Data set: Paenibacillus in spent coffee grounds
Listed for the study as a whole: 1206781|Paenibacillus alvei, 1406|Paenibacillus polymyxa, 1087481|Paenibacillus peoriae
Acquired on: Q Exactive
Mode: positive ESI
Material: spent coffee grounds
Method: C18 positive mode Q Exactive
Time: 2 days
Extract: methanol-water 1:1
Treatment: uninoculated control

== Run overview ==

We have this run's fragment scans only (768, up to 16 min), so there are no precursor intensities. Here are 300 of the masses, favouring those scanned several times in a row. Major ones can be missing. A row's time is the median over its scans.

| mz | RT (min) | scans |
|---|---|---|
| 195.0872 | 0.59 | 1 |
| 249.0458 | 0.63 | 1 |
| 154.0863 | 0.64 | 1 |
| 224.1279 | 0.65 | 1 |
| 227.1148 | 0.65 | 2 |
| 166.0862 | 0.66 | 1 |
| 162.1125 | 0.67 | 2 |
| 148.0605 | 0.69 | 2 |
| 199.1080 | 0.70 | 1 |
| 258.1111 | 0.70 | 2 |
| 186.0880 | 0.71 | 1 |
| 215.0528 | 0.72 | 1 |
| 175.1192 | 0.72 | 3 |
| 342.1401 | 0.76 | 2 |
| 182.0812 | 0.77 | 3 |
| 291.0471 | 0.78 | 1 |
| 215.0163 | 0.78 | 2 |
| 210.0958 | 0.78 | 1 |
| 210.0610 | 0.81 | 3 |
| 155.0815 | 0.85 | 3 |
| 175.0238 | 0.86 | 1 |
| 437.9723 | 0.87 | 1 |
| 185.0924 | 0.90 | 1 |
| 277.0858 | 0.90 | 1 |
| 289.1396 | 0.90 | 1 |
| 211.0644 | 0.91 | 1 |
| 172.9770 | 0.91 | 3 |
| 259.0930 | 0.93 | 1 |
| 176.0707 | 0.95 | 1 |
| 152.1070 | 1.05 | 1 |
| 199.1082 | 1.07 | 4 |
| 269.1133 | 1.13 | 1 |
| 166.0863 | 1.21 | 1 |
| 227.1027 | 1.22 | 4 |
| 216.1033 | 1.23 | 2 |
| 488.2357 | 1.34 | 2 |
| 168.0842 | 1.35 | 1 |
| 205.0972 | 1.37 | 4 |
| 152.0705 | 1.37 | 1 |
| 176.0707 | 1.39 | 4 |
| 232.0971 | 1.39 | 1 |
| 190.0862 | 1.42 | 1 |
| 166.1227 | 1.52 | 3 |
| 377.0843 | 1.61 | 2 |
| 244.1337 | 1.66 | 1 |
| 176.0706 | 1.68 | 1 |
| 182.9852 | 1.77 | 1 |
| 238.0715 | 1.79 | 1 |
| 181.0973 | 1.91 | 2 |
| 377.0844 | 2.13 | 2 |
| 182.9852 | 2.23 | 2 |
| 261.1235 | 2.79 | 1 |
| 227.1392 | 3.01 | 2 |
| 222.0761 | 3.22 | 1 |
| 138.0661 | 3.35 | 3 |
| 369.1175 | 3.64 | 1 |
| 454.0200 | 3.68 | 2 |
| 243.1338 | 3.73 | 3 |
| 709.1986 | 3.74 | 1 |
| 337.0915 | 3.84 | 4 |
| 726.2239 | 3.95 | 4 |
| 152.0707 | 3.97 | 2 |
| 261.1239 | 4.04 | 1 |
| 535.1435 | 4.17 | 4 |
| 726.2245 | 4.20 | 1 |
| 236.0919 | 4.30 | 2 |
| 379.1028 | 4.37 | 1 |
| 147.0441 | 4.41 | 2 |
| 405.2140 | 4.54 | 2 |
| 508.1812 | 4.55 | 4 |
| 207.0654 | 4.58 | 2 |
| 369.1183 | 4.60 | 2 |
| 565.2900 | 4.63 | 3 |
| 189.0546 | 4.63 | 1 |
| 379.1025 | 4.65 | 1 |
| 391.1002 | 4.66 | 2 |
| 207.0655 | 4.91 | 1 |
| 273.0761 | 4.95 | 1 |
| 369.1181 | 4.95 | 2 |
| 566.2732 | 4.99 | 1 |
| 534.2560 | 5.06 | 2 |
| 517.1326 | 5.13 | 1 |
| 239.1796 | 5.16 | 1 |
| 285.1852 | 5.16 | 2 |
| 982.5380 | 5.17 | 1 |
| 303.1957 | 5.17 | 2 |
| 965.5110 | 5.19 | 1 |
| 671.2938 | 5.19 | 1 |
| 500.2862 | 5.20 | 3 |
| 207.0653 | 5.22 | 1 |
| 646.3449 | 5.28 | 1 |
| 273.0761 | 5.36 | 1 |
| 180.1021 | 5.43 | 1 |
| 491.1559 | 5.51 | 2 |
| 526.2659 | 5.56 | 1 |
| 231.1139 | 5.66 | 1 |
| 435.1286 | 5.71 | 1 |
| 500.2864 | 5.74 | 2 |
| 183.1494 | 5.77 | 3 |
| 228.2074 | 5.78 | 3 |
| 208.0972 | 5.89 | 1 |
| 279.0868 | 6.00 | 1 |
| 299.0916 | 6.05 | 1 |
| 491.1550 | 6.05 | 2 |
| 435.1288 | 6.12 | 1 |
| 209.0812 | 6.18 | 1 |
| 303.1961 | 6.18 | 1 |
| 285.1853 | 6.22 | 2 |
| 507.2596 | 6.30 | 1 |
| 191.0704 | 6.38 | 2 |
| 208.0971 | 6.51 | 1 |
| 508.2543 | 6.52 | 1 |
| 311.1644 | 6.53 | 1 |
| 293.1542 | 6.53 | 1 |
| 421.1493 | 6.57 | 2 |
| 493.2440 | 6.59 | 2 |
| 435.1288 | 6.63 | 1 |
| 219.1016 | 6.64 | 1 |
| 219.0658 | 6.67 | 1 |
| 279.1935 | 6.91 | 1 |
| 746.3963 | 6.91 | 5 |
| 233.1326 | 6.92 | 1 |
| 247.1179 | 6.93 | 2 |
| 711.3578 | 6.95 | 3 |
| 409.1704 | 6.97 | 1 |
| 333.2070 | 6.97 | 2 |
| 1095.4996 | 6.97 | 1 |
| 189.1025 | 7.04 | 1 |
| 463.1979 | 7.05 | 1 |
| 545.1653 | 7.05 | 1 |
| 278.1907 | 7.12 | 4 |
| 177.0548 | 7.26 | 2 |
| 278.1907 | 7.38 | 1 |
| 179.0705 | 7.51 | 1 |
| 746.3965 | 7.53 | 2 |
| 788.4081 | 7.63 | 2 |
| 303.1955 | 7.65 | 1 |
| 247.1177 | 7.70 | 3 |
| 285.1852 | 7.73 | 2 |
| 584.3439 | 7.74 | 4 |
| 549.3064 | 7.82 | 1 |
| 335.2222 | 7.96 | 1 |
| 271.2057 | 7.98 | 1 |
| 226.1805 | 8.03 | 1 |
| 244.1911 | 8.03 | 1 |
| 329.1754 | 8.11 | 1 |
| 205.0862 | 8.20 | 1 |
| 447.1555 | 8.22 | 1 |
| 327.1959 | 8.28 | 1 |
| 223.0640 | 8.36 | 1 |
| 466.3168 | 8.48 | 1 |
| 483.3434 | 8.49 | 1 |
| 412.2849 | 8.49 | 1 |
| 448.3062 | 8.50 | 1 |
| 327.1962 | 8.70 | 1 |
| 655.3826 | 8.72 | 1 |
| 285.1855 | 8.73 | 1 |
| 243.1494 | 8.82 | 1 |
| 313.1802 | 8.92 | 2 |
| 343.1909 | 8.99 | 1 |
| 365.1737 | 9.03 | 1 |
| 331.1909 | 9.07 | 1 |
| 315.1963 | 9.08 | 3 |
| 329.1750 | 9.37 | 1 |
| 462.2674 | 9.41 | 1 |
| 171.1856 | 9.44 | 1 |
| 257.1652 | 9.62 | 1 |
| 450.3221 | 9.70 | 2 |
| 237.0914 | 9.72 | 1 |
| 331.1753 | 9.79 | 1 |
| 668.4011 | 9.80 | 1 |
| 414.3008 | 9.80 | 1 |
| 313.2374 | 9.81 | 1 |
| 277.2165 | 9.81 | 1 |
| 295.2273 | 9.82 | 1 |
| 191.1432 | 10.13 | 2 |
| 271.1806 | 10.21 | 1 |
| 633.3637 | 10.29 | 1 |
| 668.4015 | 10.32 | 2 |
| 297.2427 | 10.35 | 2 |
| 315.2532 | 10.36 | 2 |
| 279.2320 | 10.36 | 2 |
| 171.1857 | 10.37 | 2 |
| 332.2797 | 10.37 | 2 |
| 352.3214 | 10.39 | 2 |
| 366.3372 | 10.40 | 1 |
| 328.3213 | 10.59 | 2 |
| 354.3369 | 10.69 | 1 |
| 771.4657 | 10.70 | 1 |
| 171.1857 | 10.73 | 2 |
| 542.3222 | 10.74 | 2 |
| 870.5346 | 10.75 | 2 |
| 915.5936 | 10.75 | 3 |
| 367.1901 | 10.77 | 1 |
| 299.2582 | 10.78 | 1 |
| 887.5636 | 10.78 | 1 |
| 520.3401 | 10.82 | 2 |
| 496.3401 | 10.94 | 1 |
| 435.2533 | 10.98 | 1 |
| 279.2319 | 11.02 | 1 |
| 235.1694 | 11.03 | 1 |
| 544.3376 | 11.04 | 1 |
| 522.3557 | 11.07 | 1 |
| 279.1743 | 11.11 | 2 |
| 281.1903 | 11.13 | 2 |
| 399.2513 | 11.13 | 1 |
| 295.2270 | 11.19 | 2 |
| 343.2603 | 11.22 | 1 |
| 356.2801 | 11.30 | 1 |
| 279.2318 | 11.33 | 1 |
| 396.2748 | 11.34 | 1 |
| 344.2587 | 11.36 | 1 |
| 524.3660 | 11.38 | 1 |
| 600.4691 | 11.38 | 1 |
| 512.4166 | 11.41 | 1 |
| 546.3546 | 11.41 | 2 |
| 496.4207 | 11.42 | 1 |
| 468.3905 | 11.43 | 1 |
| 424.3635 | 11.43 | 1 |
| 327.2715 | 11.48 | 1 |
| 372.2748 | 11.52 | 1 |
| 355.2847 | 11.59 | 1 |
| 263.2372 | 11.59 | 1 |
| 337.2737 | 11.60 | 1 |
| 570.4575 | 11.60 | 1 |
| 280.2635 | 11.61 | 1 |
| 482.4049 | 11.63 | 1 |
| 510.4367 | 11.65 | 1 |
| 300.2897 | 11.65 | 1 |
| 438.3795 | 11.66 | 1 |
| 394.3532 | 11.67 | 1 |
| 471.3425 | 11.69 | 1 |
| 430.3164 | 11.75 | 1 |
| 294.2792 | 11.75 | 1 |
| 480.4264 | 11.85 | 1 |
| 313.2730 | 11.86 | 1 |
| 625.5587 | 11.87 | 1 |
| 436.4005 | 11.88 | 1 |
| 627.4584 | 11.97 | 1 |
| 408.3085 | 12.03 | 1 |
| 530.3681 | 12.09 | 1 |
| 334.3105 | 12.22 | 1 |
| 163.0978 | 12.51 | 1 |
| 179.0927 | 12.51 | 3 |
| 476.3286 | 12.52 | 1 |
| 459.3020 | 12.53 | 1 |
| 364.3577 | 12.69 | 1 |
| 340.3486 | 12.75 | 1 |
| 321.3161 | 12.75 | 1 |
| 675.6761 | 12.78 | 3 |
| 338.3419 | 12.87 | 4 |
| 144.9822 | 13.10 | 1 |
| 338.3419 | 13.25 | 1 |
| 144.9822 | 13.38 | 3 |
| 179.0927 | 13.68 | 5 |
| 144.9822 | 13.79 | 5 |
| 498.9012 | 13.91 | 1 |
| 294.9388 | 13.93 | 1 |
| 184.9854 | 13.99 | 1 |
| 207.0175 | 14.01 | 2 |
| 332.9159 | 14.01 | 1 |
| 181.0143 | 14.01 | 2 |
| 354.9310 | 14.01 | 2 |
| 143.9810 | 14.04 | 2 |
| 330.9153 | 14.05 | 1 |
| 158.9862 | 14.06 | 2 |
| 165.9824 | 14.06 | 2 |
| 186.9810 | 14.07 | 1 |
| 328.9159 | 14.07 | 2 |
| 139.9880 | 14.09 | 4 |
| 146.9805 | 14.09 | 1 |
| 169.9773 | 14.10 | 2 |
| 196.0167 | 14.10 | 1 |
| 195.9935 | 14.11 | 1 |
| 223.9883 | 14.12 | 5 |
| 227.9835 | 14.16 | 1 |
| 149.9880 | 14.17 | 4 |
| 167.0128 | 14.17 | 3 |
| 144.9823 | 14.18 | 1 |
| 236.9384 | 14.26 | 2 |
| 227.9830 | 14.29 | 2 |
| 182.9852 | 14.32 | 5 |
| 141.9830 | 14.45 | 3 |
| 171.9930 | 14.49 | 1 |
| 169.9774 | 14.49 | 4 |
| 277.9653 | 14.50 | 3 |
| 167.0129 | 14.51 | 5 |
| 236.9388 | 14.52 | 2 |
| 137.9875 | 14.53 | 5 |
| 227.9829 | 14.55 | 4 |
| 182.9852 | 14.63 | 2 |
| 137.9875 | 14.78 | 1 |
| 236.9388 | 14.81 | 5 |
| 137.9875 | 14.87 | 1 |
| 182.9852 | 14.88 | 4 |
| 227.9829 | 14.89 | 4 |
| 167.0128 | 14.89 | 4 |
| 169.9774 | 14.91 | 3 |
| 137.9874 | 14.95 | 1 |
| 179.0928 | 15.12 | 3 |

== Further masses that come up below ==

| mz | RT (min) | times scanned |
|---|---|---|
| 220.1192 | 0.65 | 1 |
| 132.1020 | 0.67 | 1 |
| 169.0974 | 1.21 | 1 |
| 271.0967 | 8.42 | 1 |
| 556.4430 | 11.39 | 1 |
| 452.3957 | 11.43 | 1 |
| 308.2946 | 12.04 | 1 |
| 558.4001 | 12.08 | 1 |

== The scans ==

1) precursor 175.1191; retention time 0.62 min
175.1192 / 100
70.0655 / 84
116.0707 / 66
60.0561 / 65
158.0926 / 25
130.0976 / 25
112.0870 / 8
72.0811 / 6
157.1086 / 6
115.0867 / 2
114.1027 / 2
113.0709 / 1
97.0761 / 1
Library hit: Arginine; C6H14N4O2; [M+H]+; N=C(N)NCCCC(N)C(=O)O.
Annotated peaks:
  m/z 70.0655 C4H8N+
  m/z 72.0811 C4H10N+
  m/z 112.0870 C5H10N3+ loss of CH5NO2
  m/z 113.0709 C5H9N2O+ loss of CH6N2O
  m/z 114.1027 C5H12N3+ loss of CH3NO2
  m/z 115.0867 C5H11N2O+ loss of CH4N2O
  m/z 116.0707 C5H10NO2+ from *CCCC(N)C(=O)O
  m/z 130.0976 C5H12N3O+ loss of CH3NO
  m/z 157.1086 C6H13N4O+ loss of H2O
  m/z 158.0926 C6H12N3O2+ loss of NH3
  m/z 175.1192 precursor

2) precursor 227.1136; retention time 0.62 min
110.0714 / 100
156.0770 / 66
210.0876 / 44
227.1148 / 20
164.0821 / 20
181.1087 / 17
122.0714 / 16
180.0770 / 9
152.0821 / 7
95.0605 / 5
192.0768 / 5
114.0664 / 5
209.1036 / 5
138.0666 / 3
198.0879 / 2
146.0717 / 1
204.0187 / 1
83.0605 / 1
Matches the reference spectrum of Carnosine. Formula C9H14N4O3, ion [M+H]+, structure NCCC(=O)NC(Cc1c[nH]cn1)C(=O)O.
Annotated peaks:
  m/z 83.0605 C4H7N2+ from *Cc1c[nH]cn1
  m/z 95.0605 C5H7N2+
  m/z 110.0714 C5H8N3+ histidine immonium
  m/z 122.0714 C6H8N3+
  m/z 138.0666 C6H8N3O+ loss of C3H7NO2
  m/z 146.0717 C8H8N3+
  m/z 152.0821 C7H10N3O+ loss of C2H5NO2
  m/z 156.0770 C6H10N3O2+ from *NC(Cc1c[nH]cn1)C(=O)O
  m/z 164.0821 C8H10N3O+ loss of CH5NO2
  m/z 180.0770 C8H10N3O2+ loss of CH5NO
  m/z 181.1087 C8H13N4O+ loss of CH2O2
  m/z 192.0768 C9H10N3O2+ loss of H2O + NH3
  m/z 198.0879 C8H12N3O3+ loss of CH3N
  m/z 209.1036 C9H13N4O2+ loss of H2O
  m/z 210.0876 C9H12N3O3+ loss of NH3
  m/z 227.1148 precursor

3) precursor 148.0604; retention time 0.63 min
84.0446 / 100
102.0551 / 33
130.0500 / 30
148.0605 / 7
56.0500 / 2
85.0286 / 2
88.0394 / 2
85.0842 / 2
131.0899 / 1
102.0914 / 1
Level 2: glutamic acid | C5H9NO4 | [M+H]+ | NC(CCC(=O)O)C(=O)O. (Carboxylic acids and derivatives).
Annotated peaks:
  m/z 56.0500 C3H6N+ loss of C2H4O4
  m/z 84.0446 C4H6NO+ loss of CH2O2 + H2O
  m/z 85.0286 C4H5O2+ loss of CH5NO2
  m/z 102.0551 C4H8NO2+ loss of CH2O2
  m/z 130.0500 C5H8NO3+ loss of H2O
  m/z 148.0605 precursor

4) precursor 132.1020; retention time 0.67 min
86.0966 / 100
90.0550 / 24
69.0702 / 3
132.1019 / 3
[M+H]+ of C6H13NO2; a weak lead is Leucine, CC(C)CC(N)C(=O)O or something close to it. (p = 0.55). Class: Carboxylic acids and derivatives.
Annotated peaks:
  m/z 86.0966 C5H12N+ loss of CH2O2
  m/z 90.0550 C3H8NO2+ loss of C3H6
  m/z 132.1019 precursor

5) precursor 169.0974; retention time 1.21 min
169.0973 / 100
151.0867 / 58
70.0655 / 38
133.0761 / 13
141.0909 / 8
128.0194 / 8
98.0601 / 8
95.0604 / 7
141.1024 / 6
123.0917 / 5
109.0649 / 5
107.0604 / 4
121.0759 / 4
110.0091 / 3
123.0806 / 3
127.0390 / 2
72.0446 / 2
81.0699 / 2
[M+H]+ of C8H12N2O2; best candidate, uncertain: Cyclo(-Ala-Pro), CC1N=C(O)C2CCCN2C1=O. (p = 0.53).
Ranked candidates for C8H12N2O2 [M+H]+:
  Cyclo(-Ala-Pro), CC1N=C(O)C2CCCN2C1=O (53%)
  N-ethenyl-N-[2-[ethenyl(formyl)amino]ethyl]formamide, C=CN(C=O)CCN(C=C)C=O (3%)
  3-[2-[[(Z)-3-oxoprop-1-enyl]amino]ethylamino]prop-2-enal, O=CC=CNCCNC=CC=O (3%)
  something else (41%)
Annotated peaks:
  m/z 70.0655 C4H8N+ loss of C4H5NO2
  m/z 95.0604 C5H7N2+ loss of C3H6O2
  m/z 98.0601 C5H8NO+ loss of C3H5NO
  m/z 107.0604 C6H7N2+ loss of C2H6O2
  m/z 109.0649 C7H9O+ loss of CH4N2O
  m/z 121.0759 C7H9N2+ loss of CH4O2
  m/z 123.0917 C7H11N2+ loss of CH2O2
  m/z 133.0761 C8H9N2+ loss of 2 H2O
  m/z 141.1024 C7H13N2O+ loss of CO
  m/z 151.0867 C8H11N2O+ loss of H2O
  m/z 169.0973 precursor

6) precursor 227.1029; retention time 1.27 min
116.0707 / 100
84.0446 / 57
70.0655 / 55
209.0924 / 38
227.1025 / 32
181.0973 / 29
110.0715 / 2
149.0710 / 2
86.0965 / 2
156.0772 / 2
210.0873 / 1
[M+H]+ of PyroGlu-Pro (C10H14N2O4); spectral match. C1CC(C(=O)N2CCCC2C(=O)O)NC1=O. Class: Carboxylic acids and derivatives.
Annotated peaks:
  m/z 70.0655 C4H8N+ pyrrolinium (proline/pyrrolidine immonium)
  m/z 84.0446 C4H6NO+ from *C1CCC(=O)N1
  m/z 86.0965 C5H12N+
  m/z 116.0707 C5H10NO2+
  m/z 181.0973 C9H13N2O2+ loss of CH2O2
  m/z 209.0924 C10H13N2O3+ loss of H2O
  m/z 227.1025 precursor

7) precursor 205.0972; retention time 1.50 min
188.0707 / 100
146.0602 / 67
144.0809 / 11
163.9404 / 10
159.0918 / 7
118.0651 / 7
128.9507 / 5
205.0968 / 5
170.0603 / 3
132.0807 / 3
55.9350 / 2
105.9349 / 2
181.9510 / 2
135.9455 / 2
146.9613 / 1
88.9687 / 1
Tryptophan, C11H12N2O2, [M+H]+, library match (level 2). SMILES NC(Cc1c[nH]c2ccccc12)C(=O)O Alternative with the same formula: O=C(O)CNCc1c[nH]c2ccccc12. Belongs to Organoheterocyclic compounds / Indoles and derivatives.
Annotated peaks:
  m/z 118.0651 C8H8N+ loss of C3H5NO2
  m/z 132.0807 C9H10N+ loss of C2H3NO2
  m/z 144.0809 C10H10N+ loss of CH3NO2
  m/z 146.0602 C9H8NO+ loss of C2H5NO
  m/z 159.0918 C10H11N2+ loss of CH2O2
  m/z 170.0603 C11H8NO+ loss of H2O + NH3
  m/z 188.0707 C11H10NO2+ loss of NH3
  m/z 205.0968 precursor

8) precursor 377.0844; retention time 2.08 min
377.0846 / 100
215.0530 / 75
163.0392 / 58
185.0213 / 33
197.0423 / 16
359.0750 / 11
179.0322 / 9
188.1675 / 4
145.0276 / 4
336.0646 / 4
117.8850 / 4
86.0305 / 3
Level 2: Chlorogenic Acid | C16H18O9 | [M+Na]+ | C1(OC(=O)C=Cc2ccc(O)c(O)c2)CC(O)(C(=O)O)CC(O)C1O.
Annotated peaks:
  m/z 163.0392 C9H7O3+ caffeoyl acylium
  m/z 179.0322 C7H8NaO4+
  m/z 185.0213 C9H6NaO3+
  m/z 197.0423 C7H10NaO5+
  m/z 215.0530 C7H12NaO6+
  m/z 359.0750 C16H16NaO8+ loss of H2O
  m/z 377.0846 precursor

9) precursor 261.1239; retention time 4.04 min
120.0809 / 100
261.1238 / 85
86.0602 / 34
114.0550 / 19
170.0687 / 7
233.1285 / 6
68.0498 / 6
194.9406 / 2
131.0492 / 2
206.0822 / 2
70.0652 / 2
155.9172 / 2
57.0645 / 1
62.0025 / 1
Likely cyclo(Phe-4-Hyp), O=C1C(Cc2ccccc2)N=C(O)C2CC(O)CN12 (C14H16N2O3, [M+H]+). (p = 0.73). Class: Carboxylic acids and derivatives.
Ranked candidates for C14H16N2O3 [M+H]+:
  cyclo(Phe-4-Hyp), O=C1C(Cc2ccccc2)N=C(O)C2CC(O)CN12 (73%)
  cyclo(-L-Phe-D-6-Hyp), O=C1C(Cc2ccccc2)N=C(O)C2(O)CCCN12 (10%)
  something else (17%)
Annotated peaks:
  m/z 68.0498 C4H6N+
  m/z 86.0602 C4H8NO+
  m/z 114.0550 C5H8NO2+
  m/z 120.0809 C8H10N+ phenylalanine immonium
  m/z 233.1285 C13H17N2O2+ loss of CO
  m/z 261.1238 precursor

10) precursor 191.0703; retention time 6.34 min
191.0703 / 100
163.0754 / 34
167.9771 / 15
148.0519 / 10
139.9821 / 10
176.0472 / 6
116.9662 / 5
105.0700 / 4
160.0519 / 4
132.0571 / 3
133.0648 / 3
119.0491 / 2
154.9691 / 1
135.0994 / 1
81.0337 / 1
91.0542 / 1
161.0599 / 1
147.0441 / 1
C11H12O4, seen as [M+H-H2O]+; assigned to 3,4-Dimethoxycinnamic acid, COc1ccc(C=CC(=O)O)cc1OC. (p = 0.95). Class: Cinnamic acids and derivatives.
Ranked candidates for C11H12O4 [M+H-H2O]+:
  3,4-Dimethoxycinnamic acid, COc1ccc(C=CC(=O)O)cc1OC (95%)
  something else (5%)
Annotated peaks:
  m/z 105.0700 C8H9+ loss of C3H2O3
  m/z 119.0491 C8H7O+ loss of C3H4O2
  m/z 133.0648 C9H9O+ loss of C2H2O2
  m/z 148.0519 C9H8O2+•
  m/z 160.0519 C10H8O2+•
  m/z 163.0754 C10H11O2+ loss of CO
  m/z 176.0472 C10H8O3+•
  m/z 191.0703 precursor

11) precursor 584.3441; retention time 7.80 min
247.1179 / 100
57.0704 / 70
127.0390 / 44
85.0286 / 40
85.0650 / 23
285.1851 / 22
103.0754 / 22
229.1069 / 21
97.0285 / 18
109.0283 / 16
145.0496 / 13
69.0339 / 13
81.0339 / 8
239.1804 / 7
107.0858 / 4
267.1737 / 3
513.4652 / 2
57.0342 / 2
[M+NH4]+ of C30H46O10; a weak lead is C=C1C2CCC3C4(C)CC(OC5OC(COC(=O)CC(C)C)C(O)C(O)C5O)CC(C(=O)O)C4CCC3(C2)C1O or something close to it. (p = 0.51). Class: Prenol lipids.
Ranked candidates for C30H46O10 [M+NH4]+:
  C=C1C2CCC3C4(C)CC(OC5OC(COC(=O)CC(C)C)C(O)C(O)C5O)CC(C(=O)O)C4CCC3(C2)C1O (31%)
  C=C1C2CCC3C4(C)CC(OC5OC(CO)C(O)C(O)C5OC(=O)CC(C)C)CC(C(=O)O)C4CCC3(C2)C1O (30%)
  something else (39%)
Annotated peaks:
  m/z 57.0704 C4H9+
  m/z 69.0339 C4H5O+
  m/z 81.0339 C5H5O+
  m/z 85.0286 C4H5O2+
  m/z 85.0650 C5H9O+
  m/z 97.0285 C5H5O2+
  m/z 103.0754 C5H11O2+
  m/z 109.0283 C6H5O2+
  m/z 127.0390 C6H7O3+
  m/z 145.0496 C6H9O4+
  m/z 229.1069 C11H17O5+
  m/z 239.1804 C18H23+
  m/z 247.1179 C11H19O6+
  m/z 285.1851 C19H25O2+

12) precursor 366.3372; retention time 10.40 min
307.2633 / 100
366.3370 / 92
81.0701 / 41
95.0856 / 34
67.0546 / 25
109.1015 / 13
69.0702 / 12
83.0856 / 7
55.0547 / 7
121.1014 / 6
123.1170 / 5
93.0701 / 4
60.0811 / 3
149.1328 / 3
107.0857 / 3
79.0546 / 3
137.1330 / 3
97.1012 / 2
A weak lead: FA 18:2 ester of choline, C23H44NO2, [M]+. (p = 0.65).
Annotated peaks:
  m/z 55.0547 C4H7+
  m/z 67.0546 C5H7+
  m/z 69.0702 C5H9+
  m/z 81.0701 C6H9+
  m/z 83.0856 C6H11+
  m/z 93.0701 C7H9+
  m/z 95.0856 C7H11+
  m/z 109.1015 C8H13+
  m/z 121.1014 C9H13+
  m/z 123.1170 C9H15+
  m/z 307.2633 C20H35O2+ loss of C3H9N
  m/z 366.3370 precursor

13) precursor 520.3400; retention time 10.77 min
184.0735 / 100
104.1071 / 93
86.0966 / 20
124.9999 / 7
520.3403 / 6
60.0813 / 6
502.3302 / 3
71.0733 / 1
Fragments are those of a lysophosphatidylcholine. Mass fits LPC 18:2, C26H50NO7P, as [M+H]+. The chain is known only by its carbons and double bonds.
Annotated peaks:
  m/z 60.0813 C3H10N+
  m/z 86.0966 C5H12N+
  m/z 104.1071 C5H14NO+
  m/z 124.9999 C2H6O4P+
  m/z 184.0735 C5H15NO4P+
  m/z 520.3403 precursor

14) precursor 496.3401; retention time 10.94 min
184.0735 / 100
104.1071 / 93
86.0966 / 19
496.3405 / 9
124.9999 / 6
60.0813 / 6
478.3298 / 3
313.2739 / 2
Level 3: LPC 16:0 | C24H50NO7P | [M+H]+.
Annotated peaks:
  m/z 60.0813 C3H10N+
  m/z 86.0966 C5H12N+
  m/z 104.1071 C5H14NO+
  m/z 124.9999 C2H6O4P+
  m/z 184.0735 C5H15NO4P+
  m/z 496.3405 precursor

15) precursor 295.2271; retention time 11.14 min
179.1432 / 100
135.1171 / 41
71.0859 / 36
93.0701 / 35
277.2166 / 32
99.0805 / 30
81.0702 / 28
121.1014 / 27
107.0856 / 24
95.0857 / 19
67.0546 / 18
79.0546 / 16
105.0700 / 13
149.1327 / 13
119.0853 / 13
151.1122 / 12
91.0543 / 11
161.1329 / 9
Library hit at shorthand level: FA 18:3;O | C18H30O3 | [M+H]+.
Annotated peaks:
  m/z 67.0546 C5H7+
  m/z 71.0859 C5H11+
  m/z 79.0546 C6H7+
  m/z 81.0702 C6H9+
  m/z 91.0543 C7H7+
  m/z 93.0701 C7H9+
  m/z 95.0857 C7H11+
  m/z 99.0805 C6H11O+
  m/z 105.0700 C8H9+
  m/z 107.0856 C8H11+
  m/z 119.0853 C9H11+
  m/z 121.1014 C9H13+
  m/z 135.1171 C10H15+
  m/z 149.1327 C11H17+
  m/z 151.1122 C10H15O+
  m/z 161.1329 C12H17+
  m/z 179.1432 C12H19O+
  m/z 277.2166 C18H29O2+ loss of H2O

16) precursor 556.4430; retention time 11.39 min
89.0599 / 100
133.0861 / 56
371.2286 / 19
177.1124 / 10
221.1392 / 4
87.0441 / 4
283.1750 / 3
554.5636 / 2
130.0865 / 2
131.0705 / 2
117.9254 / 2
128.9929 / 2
[M+NH4]+ of C28H58O9; probably Octaethylene glycol monododecyl ether, CCCCCCCCCCCCOCCOCCOCCOCCOCCOCCOCCOCCO or a near isomer. (p = 0.71). Class: Organooxygen compounds.
Annotated peaks:
  m/z 89.0599 C4H9O2+
  m/z 133.0861 C6H13O3+
  m/z 177.1124 C8H17O4+
  m/z 371.2286 C16H35O9+

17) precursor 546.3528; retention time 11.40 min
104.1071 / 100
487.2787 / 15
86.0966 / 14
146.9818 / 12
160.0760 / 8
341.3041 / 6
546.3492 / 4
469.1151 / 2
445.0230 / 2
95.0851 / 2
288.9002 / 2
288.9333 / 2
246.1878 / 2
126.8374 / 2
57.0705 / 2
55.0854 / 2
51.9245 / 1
LPC 18:0, C26H54NO7P, [M+Na]+ (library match).
Annotated peaks:
  m/z 86.0966 C5H12N+
  m/z 95.0851 C7H11+
  m/z 104.1071 C5H14NO+
  m/z 146.9818 C2H5NaO4P+
  m/z 341.3041 C21H41O3+
  m/z 487.2787 C23H45NaO7P+ loss of C3H9N
  m/z 546.3492 precursor

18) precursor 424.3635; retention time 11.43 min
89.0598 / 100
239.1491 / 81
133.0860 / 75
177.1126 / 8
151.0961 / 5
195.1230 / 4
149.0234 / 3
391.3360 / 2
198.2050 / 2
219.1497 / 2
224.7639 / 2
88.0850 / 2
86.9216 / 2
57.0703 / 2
[M+NH4]+ of C22H46O6; probably Laureth-5, CCCCCCCCCCCCOCCOCCOCCOCCOCCO or a near isomer. (p = 0.77). Class: Organooxygen compounds.
Ranked candidates for C22H46O6 [M+NH4]+:
  Laureth-5, CCCCCCCCCCCCOCCOCCOCCOCCOCCO (49%)
  CCCCCCCCCCC(C)OCCOCCOCCOCCOCCO (17%)
  CCCCCCCCCC(CC)OCCOCCOCCOCCOCCO (9%)
  CCCCCCCC(CCCC)OCCOCCOCCOCCOCCO (4%)
  something else (21%)
Annotated peaks:
  m/z 151.0961 C6H15O4+
  m/z 239.1491 C10H23O6+

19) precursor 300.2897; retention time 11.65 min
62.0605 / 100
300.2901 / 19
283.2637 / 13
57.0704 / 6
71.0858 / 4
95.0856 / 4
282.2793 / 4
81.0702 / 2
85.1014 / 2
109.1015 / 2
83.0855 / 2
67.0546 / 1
Neutral formula C18H37NO2 ([M+H]+); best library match Palmitoylethanolamide, SMILES CCCCCCCCCCCCCCCC(=O)NCCO. Chain isomers are possible. (Organic acids and derivatives > Carboximidic acids and derivatives).
Annotated peaks:
  m/z 57.0704 C4H9+
  m/z 62.0605 C2H8NO+
  m/z 67.0546 C5H7+
  m/z 71.0858 C5H11+
  m/z 81.0702 C6H9+
  m/z 83.0855 C6H11+
  m/z 85.1014 C6H13+
  m/z 95.0856 C7H11+
  m/z 109.1015 C8H13+
  m/z 282.2793 C18H36NO+ loss of H2O
  m/z 283.2637 C18H35O2+ loss of NH3
  m/z 300.2901 precursor

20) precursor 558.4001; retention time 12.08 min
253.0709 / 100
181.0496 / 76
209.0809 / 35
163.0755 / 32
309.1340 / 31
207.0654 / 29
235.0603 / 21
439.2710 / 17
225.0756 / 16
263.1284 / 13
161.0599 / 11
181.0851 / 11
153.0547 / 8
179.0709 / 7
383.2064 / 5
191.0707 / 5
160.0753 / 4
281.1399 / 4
[M+NH4]+ of C30H52O8; a weak lead is tetrapentyl cyclohexane-1,2,4,5-tetracarboxylate, CCCCCOC(=O)C1CC(C(=O)OCCCCC)C(C(=O)OCCCCC)CC1C(=O)OCCCCC or something close to it. (p = 0.51). Class: Carboxylic acids and derivatives.
Annotated peaks:
  m/z 153.0547 C8H9O3+
  m/z 160.0753 C10H10NO+
  m/z 161.0599 C10H9O2+
  m/z 163.0755 C10H11O2+
  m/z 179.0709 C10H11O3+
  m/z 181.0496 C9H9O4+
  m/z 181.0851 C10H13O3+
  m/z 191.0707 C11H11O3+
  m/z 207.0654 C11H11O4+
  m/z 209.0809 C11H13O4+
  m/z 225.0756 C11H13O5+
  m/z 235.0603 C12H11O5+
  m/z 253.0709 C12H13O6+
  m/z 263.1284 C15H19O4+

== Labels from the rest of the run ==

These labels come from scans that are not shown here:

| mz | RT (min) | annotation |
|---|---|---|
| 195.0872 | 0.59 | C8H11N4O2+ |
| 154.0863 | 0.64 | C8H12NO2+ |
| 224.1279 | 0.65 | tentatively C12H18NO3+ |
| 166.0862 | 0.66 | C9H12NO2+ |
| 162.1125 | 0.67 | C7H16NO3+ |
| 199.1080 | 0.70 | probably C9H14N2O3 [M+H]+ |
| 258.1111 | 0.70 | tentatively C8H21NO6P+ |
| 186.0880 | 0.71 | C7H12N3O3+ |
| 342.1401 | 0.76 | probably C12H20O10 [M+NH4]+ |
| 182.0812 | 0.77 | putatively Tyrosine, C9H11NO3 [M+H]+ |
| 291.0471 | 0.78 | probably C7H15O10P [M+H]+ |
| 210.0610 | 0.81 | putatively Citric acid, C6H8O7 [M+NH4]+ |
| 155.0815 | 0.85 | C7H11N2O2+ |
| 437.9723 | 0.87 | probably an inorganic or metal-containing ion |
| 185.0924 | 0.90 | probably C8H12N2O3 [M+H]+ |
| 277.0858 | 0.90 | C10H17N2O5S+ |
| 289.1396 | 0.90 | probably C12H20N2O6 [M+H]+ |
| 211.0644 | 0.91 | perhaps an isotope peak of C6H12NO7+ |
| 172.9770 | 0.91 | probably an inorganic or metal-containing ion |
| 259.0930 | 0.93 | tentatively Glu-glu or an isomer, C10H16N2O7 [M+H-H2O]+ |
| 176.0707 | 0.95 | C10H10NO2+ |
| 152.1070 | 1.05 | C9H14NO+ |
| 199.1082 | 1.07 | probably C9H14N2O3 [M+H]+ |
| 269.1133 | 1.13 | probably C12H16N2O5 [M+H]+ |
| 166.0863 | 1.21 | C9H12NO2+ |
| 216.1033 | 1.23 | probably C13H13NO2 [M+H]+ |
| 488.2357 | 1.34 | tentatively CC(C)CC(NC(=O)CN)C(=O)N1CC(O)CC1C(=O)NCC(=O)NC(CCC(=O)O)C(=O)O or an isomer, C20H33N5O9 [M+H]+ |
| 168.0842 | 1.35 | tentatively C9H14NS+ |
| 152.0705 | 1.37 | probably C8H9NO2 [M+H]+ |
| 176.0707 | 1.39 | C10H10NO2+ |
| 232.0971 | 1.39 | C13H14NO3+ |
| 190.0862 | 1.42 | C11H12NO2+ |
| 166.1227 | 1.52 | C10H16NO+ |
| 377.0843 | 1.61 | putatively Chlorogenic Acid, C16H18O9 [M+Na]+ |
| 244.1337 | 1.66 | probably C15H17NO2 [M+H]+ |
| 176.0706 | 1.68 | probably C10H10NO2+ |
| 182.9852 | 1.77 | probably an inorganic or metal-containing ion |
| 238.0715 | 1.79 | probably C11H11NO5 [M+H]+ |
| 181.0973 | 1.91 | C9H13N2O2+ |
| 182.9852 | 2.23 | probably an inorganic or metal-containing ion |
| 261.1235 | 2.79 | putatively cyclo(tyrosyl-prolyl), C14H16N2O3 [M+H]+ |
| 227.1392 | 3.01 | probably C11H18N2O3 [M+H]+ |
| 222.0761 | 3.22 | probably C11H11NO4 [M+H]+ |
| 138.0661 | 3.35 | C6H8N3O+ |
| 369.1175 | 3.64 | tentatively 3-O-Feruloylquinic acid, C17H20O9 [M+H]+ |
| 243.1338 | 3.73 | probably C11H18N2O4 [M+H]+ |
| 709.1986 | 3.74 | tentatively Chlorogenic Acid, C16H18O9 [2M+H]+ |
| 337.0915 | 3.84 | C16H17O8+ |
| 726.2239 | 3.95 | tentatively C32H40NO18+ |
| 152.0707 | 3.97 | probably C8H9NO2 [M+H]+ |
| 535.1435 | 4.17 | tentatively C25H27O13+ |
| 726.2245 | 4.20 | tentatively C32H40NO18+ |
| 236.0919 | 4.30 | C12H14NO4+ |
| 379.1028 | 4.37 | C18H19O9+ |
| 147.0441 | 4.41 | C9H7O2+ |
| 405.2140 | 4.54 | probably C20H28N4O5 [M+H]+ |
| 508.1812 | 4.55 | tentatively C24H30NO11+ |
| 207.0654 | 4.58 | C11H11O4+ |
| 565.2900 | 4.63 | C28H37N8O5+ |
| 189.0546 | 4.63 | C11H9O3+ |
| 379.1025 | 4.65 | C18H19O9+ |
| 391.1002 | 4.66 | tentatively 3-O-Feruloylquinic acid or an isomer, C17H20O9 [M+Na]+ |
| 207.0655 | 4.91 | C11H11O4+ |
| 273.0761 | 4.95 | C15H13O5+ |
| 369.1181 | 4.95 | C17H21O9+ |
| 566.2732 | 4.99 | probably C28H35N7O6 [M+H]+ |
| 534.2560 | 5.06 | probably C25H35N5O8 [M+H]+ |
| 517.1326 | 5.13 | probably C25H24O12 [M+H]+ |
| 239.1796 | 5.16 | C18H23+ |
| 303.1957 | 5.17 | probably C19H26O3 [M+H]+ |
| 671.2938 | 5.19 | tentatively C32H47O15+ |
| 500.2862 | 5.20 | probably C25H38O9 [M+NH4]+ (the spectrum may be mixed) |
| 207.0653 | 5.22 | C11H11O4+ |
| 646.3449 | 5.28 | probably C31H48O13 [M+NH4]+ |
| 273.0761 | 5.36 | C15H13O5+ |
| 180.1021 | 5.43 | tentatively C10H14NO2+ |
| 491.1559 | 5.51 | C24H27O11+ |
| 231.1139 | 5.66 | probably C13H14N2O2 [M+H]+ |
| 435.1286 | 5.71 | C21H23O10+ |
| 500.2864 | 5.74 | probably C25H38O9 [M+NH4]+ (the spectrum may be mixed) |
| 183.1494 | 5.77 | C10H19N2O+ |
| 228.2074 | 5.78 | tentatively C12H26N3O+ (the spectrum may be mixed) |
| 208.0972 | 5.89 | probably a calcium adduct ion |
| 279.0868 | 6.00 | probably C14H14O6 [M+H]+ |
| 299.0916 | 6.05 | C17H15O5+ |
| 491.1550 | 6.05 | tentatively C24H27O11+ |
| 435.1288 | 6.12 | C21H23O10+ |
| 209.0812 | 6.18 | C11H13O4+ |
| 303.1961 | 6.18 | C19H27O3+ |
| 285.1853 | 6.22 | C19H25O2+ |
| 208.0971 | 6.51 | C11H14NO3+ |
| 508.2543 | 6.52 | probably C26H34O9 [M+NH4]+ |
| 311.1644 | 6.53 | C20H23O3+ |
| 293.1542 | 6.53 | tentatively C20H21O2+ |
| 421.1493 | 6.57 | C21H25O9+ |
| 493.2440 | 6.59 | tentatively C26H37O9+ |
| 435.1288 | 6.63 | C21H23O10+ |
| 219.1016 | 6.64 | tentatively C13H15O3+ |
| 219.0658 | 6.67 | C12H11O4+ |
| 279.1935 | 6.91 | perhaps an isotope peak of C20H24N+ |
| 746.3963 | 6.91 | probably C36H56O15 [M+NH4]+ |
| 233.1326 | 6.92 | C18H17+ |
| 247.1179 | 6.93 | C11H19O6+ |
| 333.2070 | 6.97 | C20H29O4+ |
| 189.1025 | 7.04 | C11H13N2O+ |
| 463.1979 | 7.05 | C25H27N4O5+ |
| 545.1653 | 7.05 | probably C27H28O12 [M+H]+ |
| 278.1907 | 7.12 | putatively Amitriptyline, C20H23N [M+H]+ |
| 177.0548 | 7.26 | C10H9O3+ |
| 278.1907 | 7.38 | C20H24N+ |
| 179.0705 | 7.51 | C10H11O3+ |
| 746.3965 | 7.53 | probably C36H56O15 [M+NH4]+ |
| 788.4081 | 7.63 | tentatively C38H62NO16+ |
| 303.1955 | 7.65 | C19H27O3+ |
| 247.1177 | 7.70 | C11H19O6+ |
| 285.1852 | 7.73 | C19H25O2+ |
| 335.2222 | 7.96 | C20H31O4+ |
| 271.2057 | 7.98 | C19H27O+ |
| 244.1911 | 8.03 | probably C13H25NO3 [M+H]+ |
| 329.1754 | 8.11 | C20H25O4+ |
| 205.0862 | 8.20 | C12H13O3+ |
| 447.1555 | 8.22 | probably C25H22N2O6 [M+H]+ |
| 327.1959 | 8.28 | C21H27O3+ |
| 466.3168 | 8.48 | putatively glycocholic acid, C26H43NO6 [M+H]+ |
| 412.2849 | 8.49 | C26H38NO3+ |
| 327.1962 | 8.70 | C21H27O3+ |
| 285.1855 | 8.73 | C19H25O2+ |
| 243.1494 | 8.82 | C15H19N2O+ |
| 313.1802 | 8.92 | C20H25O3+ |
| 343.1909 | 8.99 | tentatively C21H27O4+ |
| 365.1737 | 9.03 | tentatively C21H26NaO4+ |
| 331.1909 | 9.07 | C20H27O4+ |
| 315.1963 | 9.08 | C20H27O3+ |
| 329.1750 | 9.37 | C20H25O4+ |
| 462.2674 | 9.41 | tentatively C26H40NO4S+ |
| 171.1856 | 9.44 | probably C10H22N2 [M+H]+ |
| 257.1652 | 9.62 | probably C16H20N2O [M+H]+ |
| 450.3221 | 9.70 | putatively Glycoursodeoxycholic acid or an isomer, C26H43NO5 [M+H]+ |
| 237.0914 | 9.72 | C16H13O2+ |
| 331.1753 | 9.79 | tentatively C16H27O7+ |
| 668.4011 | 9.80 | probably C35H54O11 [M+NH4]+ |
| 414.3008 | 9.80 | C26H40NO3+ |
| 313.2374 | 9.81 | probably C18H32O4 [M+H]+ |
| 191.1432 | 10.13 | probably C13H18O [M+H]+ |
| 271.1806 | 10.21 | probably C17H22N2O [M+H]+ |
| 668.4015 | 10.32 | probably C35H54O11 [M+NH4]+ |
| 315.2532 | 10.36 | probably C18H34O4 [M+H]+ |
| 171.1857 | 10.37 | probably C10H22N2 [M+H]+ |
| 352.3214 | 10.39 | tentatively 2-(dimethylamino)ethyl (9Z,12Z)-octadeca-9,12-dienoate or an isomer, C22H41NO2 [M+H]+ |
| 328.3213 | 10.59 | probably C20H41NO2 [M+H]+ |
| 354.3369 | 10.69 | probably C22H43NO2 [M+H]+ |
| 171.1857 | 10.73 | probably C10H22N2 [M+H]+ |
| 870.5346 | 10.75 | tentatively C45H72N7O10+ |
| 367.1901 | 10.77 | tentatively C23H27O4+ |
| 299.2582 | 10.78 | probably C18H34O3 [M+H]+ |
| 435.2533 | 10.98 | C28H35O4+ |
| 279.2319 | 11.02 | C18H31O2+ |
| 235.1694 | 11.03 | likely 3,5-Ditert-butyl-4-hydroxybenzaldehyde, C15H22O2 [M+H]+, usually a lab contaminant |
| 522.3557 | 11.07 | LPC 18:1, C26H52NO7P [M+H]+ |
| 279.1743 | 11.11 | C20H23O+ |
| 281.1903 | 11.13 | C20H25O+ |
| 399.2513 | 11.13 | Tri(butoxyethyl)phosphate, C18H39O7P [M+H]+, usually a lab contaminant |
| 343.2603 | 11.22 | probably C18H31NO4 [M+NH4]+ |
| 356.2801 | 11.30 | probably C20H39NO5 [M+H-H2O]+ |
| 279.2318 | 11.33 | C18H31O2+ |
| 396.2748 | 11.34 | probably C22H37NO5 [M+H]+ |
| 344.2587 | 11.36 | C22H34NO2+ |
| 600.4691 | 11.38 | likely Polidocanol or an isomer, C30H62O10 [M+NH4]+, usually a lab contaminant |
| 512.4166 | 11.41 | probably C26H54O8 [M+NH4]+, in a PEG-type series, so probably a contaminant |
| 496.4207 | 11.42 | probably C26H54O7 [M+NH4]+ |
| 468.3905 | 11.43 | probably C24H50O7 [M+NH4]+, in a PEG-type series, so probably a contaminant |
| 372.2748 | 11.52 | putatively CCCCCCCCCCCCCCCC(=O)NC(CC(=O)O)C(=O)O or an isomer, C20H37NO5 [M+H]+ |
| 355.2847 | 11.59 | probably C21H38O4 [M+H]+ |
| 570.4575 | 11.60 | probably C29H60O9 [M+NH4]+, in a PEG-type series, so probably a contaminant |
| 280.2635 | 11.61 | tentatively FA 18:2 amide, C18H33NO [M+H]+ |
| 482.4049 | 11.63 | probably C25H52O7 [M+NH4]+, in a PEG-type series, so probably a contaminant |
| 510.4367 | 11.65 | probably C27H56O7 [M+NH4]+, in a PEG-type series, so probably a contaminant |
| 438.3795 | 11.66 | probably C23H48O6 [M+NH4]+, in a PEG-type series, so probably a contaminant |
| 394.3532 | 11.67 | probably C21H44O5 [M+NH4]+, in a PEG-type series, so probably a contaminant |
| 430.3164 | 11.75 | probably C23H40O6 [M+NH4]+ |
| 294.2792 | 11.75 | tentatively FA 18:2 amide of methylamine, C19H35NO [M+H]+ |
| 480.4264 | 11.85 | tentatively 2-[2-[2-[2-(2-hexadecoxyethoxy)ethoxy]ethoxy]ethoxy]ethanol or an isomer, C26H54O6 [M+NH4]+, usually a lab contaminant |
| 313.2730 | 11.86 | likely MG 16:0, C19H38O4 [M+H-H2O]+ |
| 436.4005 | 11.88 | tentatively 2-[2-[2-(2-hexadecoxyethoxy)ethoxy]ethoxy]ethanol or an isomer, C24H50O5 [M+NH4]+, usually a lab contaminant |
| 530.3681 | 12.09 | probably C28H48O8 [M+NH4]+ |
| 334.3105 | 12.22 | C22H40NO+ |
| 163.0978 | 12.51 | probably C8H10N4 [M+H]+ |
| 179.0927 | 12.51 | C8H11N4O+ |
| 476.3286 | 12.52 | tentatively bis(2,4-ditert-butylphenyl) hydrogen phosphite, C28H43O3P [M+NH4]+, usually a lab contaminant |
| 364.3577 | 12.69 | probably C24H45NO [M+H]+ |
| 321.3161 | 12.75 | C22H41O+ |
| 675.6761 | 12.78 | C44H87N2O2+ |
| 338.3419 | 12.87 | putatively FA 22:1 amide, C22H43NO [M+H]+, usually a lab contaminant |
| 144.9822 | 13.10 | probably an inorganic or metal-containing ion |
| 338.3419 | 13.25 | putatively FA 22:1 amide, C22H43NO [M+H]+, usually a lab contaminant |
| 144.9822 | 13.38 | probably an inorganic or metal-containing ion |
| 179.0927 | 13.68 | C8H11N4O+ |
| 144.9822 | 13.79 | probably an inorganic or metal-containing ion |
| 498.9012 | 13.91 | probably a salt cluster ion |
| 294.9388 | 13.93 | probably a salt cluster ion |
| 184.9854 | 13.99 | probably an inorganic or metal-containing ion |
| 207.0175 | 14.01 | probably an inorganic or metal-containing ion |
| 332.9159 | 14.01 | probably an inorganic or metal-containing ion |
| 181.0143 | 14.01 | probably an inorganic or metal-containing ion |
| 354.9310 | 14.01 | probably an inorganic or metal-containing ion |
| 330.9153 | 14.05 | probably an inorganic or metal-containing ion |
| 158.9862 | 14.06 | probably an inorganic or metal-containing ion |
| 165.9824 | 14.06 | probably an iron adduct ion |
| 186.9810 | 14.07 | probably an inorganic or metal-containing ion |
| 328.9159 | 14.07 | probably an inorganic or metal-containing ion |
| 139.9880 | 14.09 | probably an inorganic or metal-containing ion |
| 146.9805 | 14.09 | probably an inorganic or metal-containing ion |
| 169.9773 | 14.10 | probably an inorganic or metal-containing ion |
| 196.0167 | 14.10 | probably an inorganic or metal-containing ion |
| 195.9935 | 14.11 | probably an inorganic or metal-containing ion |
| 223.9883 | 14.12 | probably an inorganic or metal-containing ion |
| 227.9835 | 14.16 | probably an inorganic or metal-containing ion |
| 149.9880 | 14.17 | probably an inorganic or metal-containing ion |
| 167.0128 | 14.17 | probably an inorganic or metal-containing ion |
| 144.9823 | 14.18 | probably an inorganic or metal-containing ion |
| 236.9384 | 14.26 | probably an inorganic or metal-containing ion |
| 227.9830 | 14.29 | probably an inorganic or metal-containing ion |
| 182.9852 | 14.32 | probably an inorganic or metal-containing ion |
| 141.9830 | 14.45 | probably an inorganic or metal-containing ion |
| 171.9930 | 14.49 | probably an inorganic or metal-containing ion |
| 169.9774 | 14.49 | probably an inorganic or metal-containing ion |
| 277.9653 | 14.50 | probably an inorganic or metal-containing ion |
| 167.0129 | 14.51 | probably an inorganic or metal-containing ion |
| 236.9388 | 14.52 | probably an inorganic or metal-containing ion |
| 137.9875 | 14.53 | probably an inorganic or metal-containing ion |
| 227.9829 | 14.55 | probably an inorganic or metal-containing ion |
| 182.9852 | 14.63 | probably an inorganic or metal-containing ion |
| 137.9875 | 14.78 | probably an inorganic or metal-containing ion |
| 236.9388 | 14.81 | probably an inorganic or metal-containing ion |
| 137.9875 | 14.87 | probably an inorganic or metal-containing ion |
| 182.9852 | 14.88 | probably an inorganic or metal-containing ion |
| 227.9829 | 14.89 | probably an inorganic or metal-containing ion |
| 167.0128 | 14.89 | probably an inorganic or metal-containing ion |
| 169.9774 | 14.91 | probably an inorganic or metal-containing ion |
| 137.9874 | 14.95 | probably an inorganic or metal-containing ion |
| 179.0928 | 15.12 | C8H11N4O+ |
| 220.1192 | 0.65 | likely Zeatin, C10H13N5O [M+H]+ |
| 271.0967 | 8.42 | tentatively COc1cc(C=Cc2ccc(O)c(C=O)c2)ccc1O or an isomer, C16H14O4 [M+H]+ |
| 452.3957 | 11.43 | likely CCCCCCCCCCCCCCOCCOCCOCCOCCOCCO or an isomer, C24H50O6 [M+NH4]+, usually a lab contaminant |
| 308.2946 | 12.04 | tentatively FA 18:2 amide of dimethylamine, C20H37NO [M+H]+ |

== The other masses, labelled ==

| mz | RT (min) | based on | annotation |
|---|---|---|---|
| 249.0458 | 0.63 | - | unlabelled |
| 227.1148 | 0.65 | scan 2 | putatively Carnosine, C9H14N4O3 [M+H]+ |
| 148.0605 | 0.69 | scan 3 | putatively glutamic acid, C5H9NO4 [M+H]+ |
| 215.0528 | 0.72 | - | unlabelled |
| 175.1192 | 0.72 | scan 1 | putatively Arginine, C6H14N4O2 [M+H]+ |
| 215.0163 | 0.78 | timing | probably [M+Na]+ of the molecule that gives 210.0610 (putatively Citric acid) |
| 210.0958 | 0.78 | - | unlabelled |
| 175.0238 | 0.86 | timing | probably [M+H-H2O]+ of the molecule that gives 210.0610 (putatively Citric acid) |
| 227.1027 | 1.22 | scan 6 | putatively PyroGlu-Pro, C10H14N2O4 [M+H]+ |
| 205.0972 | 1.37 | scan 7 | putatively Tryptophan or an isomer, C11H12N2O2 [M+H]+ |
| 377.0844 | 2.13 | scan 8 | putatively Chlorogenic Acid, C16H18O9 [M+Na]+ |
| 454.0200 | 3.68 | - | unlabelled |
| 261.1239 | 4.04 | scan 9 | likely cyclo(Phe-4-Hyp), C14H16N2O3 [M+H]+ |
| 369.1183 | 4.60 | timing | probably [M+H]+ of the molecule that gives 391.1002 (tentatively 3-O-Feruloylquinic acid or an isomer) |
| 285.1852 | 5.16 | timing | probably [M+H-H2O]+ of the molecule that gives 303.1957 (C19H26O3) |
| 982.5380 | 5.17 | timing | probably [2M+NH4]+ of the molecule that gives 500.2862 (C25H38O9) |
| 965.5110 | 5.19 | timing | probably [2M+H]+ of the molecule that gives 500.2862 (C25H38O9) |
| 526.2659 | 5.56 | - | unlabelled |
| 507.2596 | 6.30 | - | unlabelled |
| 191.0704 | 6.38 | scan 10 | 3,4-Dimethoxycinnamic acid, C11H12O4 [M+H-H2O]+ |
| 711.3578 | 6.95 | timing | probably [M+H-H2O]+ of the molecule that gives 746.3963 (C36H56O15) |
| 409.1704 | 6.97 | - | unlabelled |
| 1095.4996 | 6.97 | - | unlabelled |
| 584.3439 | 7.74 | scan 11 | tentatively C=C1C2CCC3C4(C)CC(OC5OC(COC(=O)CC(C)C)C(O)C(O)C5O)CC(C(=O)O)C4CCC3(C2)C1O or an isomer, C30H46O10 [M+NH4]+ |
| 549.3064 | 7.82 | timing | probably [M+H-H2O]+ of the molecule that gives 584.3439 (C30H46O10) |
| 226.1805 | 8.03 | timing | probably [M+H-H2O]+ of the molecule that gives 244.1911 (C13H25NO3) |
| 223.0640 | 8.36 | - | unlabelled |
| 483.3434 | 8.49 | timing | probably [M+NH4]+ of the molecule that gives 466.3168 (putatively glycocholic acid) |
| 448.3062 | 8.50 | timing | probably [M+H-H2O]+ of the molecule that gives 466.3168 (putatively glycocholic acid) |
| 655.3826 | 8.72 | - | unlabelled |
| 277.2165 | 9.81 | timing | probably [M+H-2H2O]+ of the molecule that gives 313.2374 (C18H32O4) |
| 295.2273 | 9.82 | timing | probably [M+H-H2O]+ of the molecule that gives 313.2374 (C18H32O4) |
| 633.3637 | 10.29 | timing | probably [M+H-H2O]+ of the molecule that gives 668.4015 (C35H54O11) |
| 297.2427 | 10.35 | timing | probably [M+H-H2O]+ of the molecule that gives 315.2532 (C18H34O4) |
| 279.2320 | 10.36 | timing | probably [M+H-2H2O]+ of the molecule that gives 315.2532 (C18H34O4) |
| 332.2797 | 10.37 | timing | probably [M+NH4]+ of the molecule that gives 315.2532 (C18H34O4) |
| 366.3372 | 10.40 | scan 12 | tentatively FA 18:2 ester of choline, C23H44NO2 [M]+ |
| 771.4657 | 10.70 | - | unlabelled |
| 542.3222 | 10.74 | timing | probably [M+Na]+ of the molecule that gives 520.3401 (LPC 18:2) |
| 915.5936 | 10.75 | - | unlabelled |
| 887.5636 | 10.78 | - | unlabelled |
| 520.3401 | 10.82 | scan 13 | LPC 18:2, C26H50NO7P [M+H]+ |
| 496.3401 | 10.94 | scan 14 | LPC 16:0, C24H50NO7P [M+H]+ |
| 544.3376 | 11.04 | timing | probably [M+Na]+ of the molecule that gives 522.3557 (LPC 18:1) |
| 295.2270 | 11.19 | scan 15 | putatively FA 18:3;O, C18H30O3 [M+H]+ |
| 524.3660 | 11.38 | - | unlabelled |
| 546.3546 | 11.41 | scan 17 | putatively LPC 18:0, C26H54NO7P [M+Na]+ |
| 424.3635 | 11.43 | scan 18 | likely Laureth-5 or an isomer, C22H46O6 [M+NH4]+, usually a lab contaminant |
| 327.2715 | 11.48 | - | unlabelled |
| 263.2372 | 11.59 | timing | probably [M+H-NH3]+ of the molecule that gives 280.2635 (tentatively FA 18:2 amide) |
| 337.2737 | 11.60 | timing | probably [M+H-H2O]+ of the molecule that gives 355.2847 (C21H38O4) |
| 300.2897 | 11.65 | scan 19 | putatively Palmitoylethanolamide or an isomer, C18H37NO2 [M+H]+ |
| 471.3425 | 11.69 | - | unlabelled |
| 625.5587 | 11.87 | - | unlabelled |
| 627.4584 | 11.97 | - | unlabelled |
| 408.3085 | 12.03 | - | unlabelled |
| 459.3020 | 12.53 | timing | probably [M+H]+ of the molecule that gives 476.3286 (C28H43O3P), usually a lab contaminant |
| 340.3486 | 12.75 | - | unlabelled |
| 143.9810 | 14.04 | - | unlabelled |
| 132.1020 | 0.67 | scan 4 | tentatively Leucine or an isomer, C6H13NO2 [M+H]+ |
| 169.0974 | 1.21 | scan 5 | tentatively Cyclo(-Ala-Pro), C8H12N2O2 [M+H]+ |
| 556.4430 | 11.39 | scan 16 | likely Octaethylene glycol monododecyl ether or an isomer, C28H58O9 [M+NH4]+, usually a lab contaminant |
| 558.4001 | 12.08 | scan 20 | tentatively tetrapentyl cyclohexane-1,2,4,5-tetracarboxylate or an isomer, C30H52O8 [M+NH4]+, usually a lab contaminant |

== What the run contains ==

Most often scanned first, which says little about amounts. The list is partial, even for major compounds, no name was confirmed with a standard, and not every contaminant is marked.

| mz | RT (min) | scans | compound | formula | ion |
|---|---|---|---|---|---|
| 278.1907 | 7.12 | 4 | putatively Amitriptyline | C20H23N | [M+H]+ |
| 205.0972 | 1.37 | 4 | putatively Tryptophan or an isomer | C11H12N2O2 | [M+H]+ |
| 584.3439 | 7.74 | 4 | tentatively C=C1C2CCC3C4(C)CC(OC5OC(COC(=O)CC(C)C)C(O)C(O)C5O)CC(C(=O)O)C4CCC3(C2)C1O or an isomer | C30H46O10 | [M+NH4]+ |
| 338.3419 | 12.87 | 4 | putatively FA 22:1 amide, usually a lab contaminant | C22H43NO | [M+H]+ |
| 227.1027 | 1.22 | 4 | putatively PyroGlu-Pro | C10H14N2O4 | [M+H]+ |
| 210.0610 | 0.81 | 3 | putatively Citric acid | C6H8O7 | [M+NH4]+ |
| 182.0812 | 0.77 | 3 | putatively Tyrosine | C9H11NO3 | [M+H]+ |
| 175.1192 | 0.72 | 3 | putatively Arginine | C6H14N4O2 | [M+H]+ |
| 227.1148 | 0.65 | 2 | putatively Carnosine | C9H14N4O3 | [M+H]+ |
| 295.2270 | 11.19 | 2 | putatively FA 18:3;O | C18H30O3 | [M+H]+ |
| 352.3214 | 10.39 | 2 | tentatively 2-(dimethylamino)ethyl (9Z,12Z)-octadeca-9,12-dienoate or an isomer | C22H41NO2 | [M+H]+ |
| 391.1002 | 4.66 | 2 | tentatively 3-O-Feruloylquinic acid or an isomer | C17H20O9 | [M+Na]+ |
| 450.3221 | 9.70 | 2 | putatively Glycoursodeoxycholic acid or an isomer | C26H43NO5 | [M+H]+ |
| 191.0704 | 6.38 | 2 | 3,4-Dimethoxycinnamic acid | C11H12O4 | [M+H-H2O]+ |
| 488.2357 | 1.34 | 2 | tentatively CC(C)CC(NC(=O)CN)C(=O)N1CC(O)CC1C(=O)NCC(=O)NC(CCC(=O)O)C(=O)O or an isomer | C20H33N5O9 | [M+H]+ |
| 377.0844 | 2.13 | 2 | putatively Chlorogenic Acid | C16H18O9 | [M+Na]+ |
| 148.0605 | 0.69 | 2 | putatively glutamic acid | C5H9NO4 | [M+H]+ |
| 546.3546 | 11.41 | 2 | putatively LPC 18:0 | C26H54NO7P | [M+Na]+ |
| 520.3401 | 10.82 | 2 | LPC 18:2 | C26H50NO7P | [M+H]+ |
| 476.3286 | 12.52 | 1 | tentatively bis(2,4-ditert-butylphenyl) hydrogen phosphite, usually a lab contaminant | C28H43O3P | [M+NH4]+ |
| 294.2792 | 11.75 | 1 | tentatively FA 18:2 amide of methylamine | C19H35NO | [M+H]+ |
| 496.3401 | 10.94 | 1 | LPC 16:0 | C24H50NO7P | [M+H]+ |
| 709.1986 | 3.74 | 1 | tentatively Chlorogenic Acid | C16H18O9 | [2M+H]+ |
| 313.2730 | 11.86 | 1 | likely MG 16:0 | C19H38O4 | [M+H-H2O]+ |
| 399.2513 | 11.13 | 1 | Tri(butoxyethyl)phosphate, usually a lab contaminant | C18H39O7P | [M+H]+ |
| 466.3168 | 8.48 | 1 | putatively glycocholic acid | C26H43NO6 | [M+H]+ |
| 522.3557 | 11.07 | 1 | LPC 18:1 | C26H52NO7P | [M+H]+ |
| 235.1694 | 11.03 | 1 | likely 3,5-Ditert-butyl-4-hydroxybenzaldehyde, usually a lab contaminant | C15H22O2 | [M+H]+ |
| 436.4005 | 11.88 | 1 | tentatively 2-[2-[2-(2-hexadecoxyethoxy)ethoxy]ethoxy]ethanol or an isomer, usually a lab contaminant | C24H50O5 | [M+NH4]+ |
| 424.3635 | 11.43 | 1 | likely Laureth-5 or an isomer, usually a lab contaminant | C22H46O6 | [M+NH4]+ |
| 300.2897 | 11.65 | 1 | putatively Palmitoylethanolamide or an isomer | C18H37NO2 | [M+H]+ |
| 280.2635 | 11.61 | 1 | tentatively FA 18:2 amide | C18H33NO | [M+H]+ |
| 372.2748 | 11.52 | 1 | putatively CCCCCCCCCCCCCCCC(=O)NC(CC(=O)O)C(=O)O or an isomer | C20H37NO5 | [M+H]+ |
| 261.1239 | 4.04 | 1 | likely cyclo(Phe-4-Hyp) | C14H16N2O3 | [M+H]+ |
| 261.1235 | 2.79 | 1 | putatively cyclo(tyrosyl-prolyl) | C14H16N2O3 | [M+H]+ |
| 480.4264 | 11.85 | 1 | tentatively 2-[2-[2-[2-(2-hexadecoxyethoxy)ethoxy]ethoxy]ethoxy]ethanol or an isomer, usually a lab contaminant | C26H54O6 | [M+NH4]+ |
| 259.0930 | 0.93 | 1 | tentatively Glu-glu or an isomer | C10H16N2O7 | [M+H-H2O]+ |
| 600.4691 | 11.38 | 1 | likely Polidocanol or an isomer, usually a lab contaminant | C30H62O10 | [M+NH4]+ |
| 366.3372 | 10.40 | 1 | tentatively FA 18:2 ester of choline | C23H44NO2 | [M]+ |
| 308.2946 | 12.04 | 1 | tentatively FA 18:2 amide of dimethylamine | C20H37NO | [M+H]+ |
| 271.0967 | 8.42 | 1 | tentatively COc1cc(C=Cc2ccc(O)c(C=O)c2)ccc1O or an isomer | C16H14O4 | [M+H]+ |
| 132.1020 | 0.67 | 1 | tentatively Leucine or an isomer | C6H13NO2 | [M+H]+ |
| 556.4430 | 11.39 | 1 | likely Octaethylene glycol monododecyl ether or an isomer, usually a lab contaminant | C28H58O9 | [M+NH4]+ |
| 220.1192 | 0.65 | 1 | likely Zeatin | C10H13N5O | [M+H]+ |
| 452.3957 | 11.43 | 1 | likely CCCCCCCCCCCCCCOCCOCCOCCOCCOCCO or an isomer, usually a lab contaminant | C24H50O6 | [M+NH4]+ |
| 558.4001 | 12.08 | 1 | tentatively tetrapentyl cyclohexane-1,2,4,5-tetracarboxylate or an isomer, usually a lab contaminant | C30H52O8 | [M+NH4]+ |
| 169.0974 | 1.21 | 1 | tentatively Cyclo(-Ala-Pro) | C8H12N2O2 | [M+H]+ |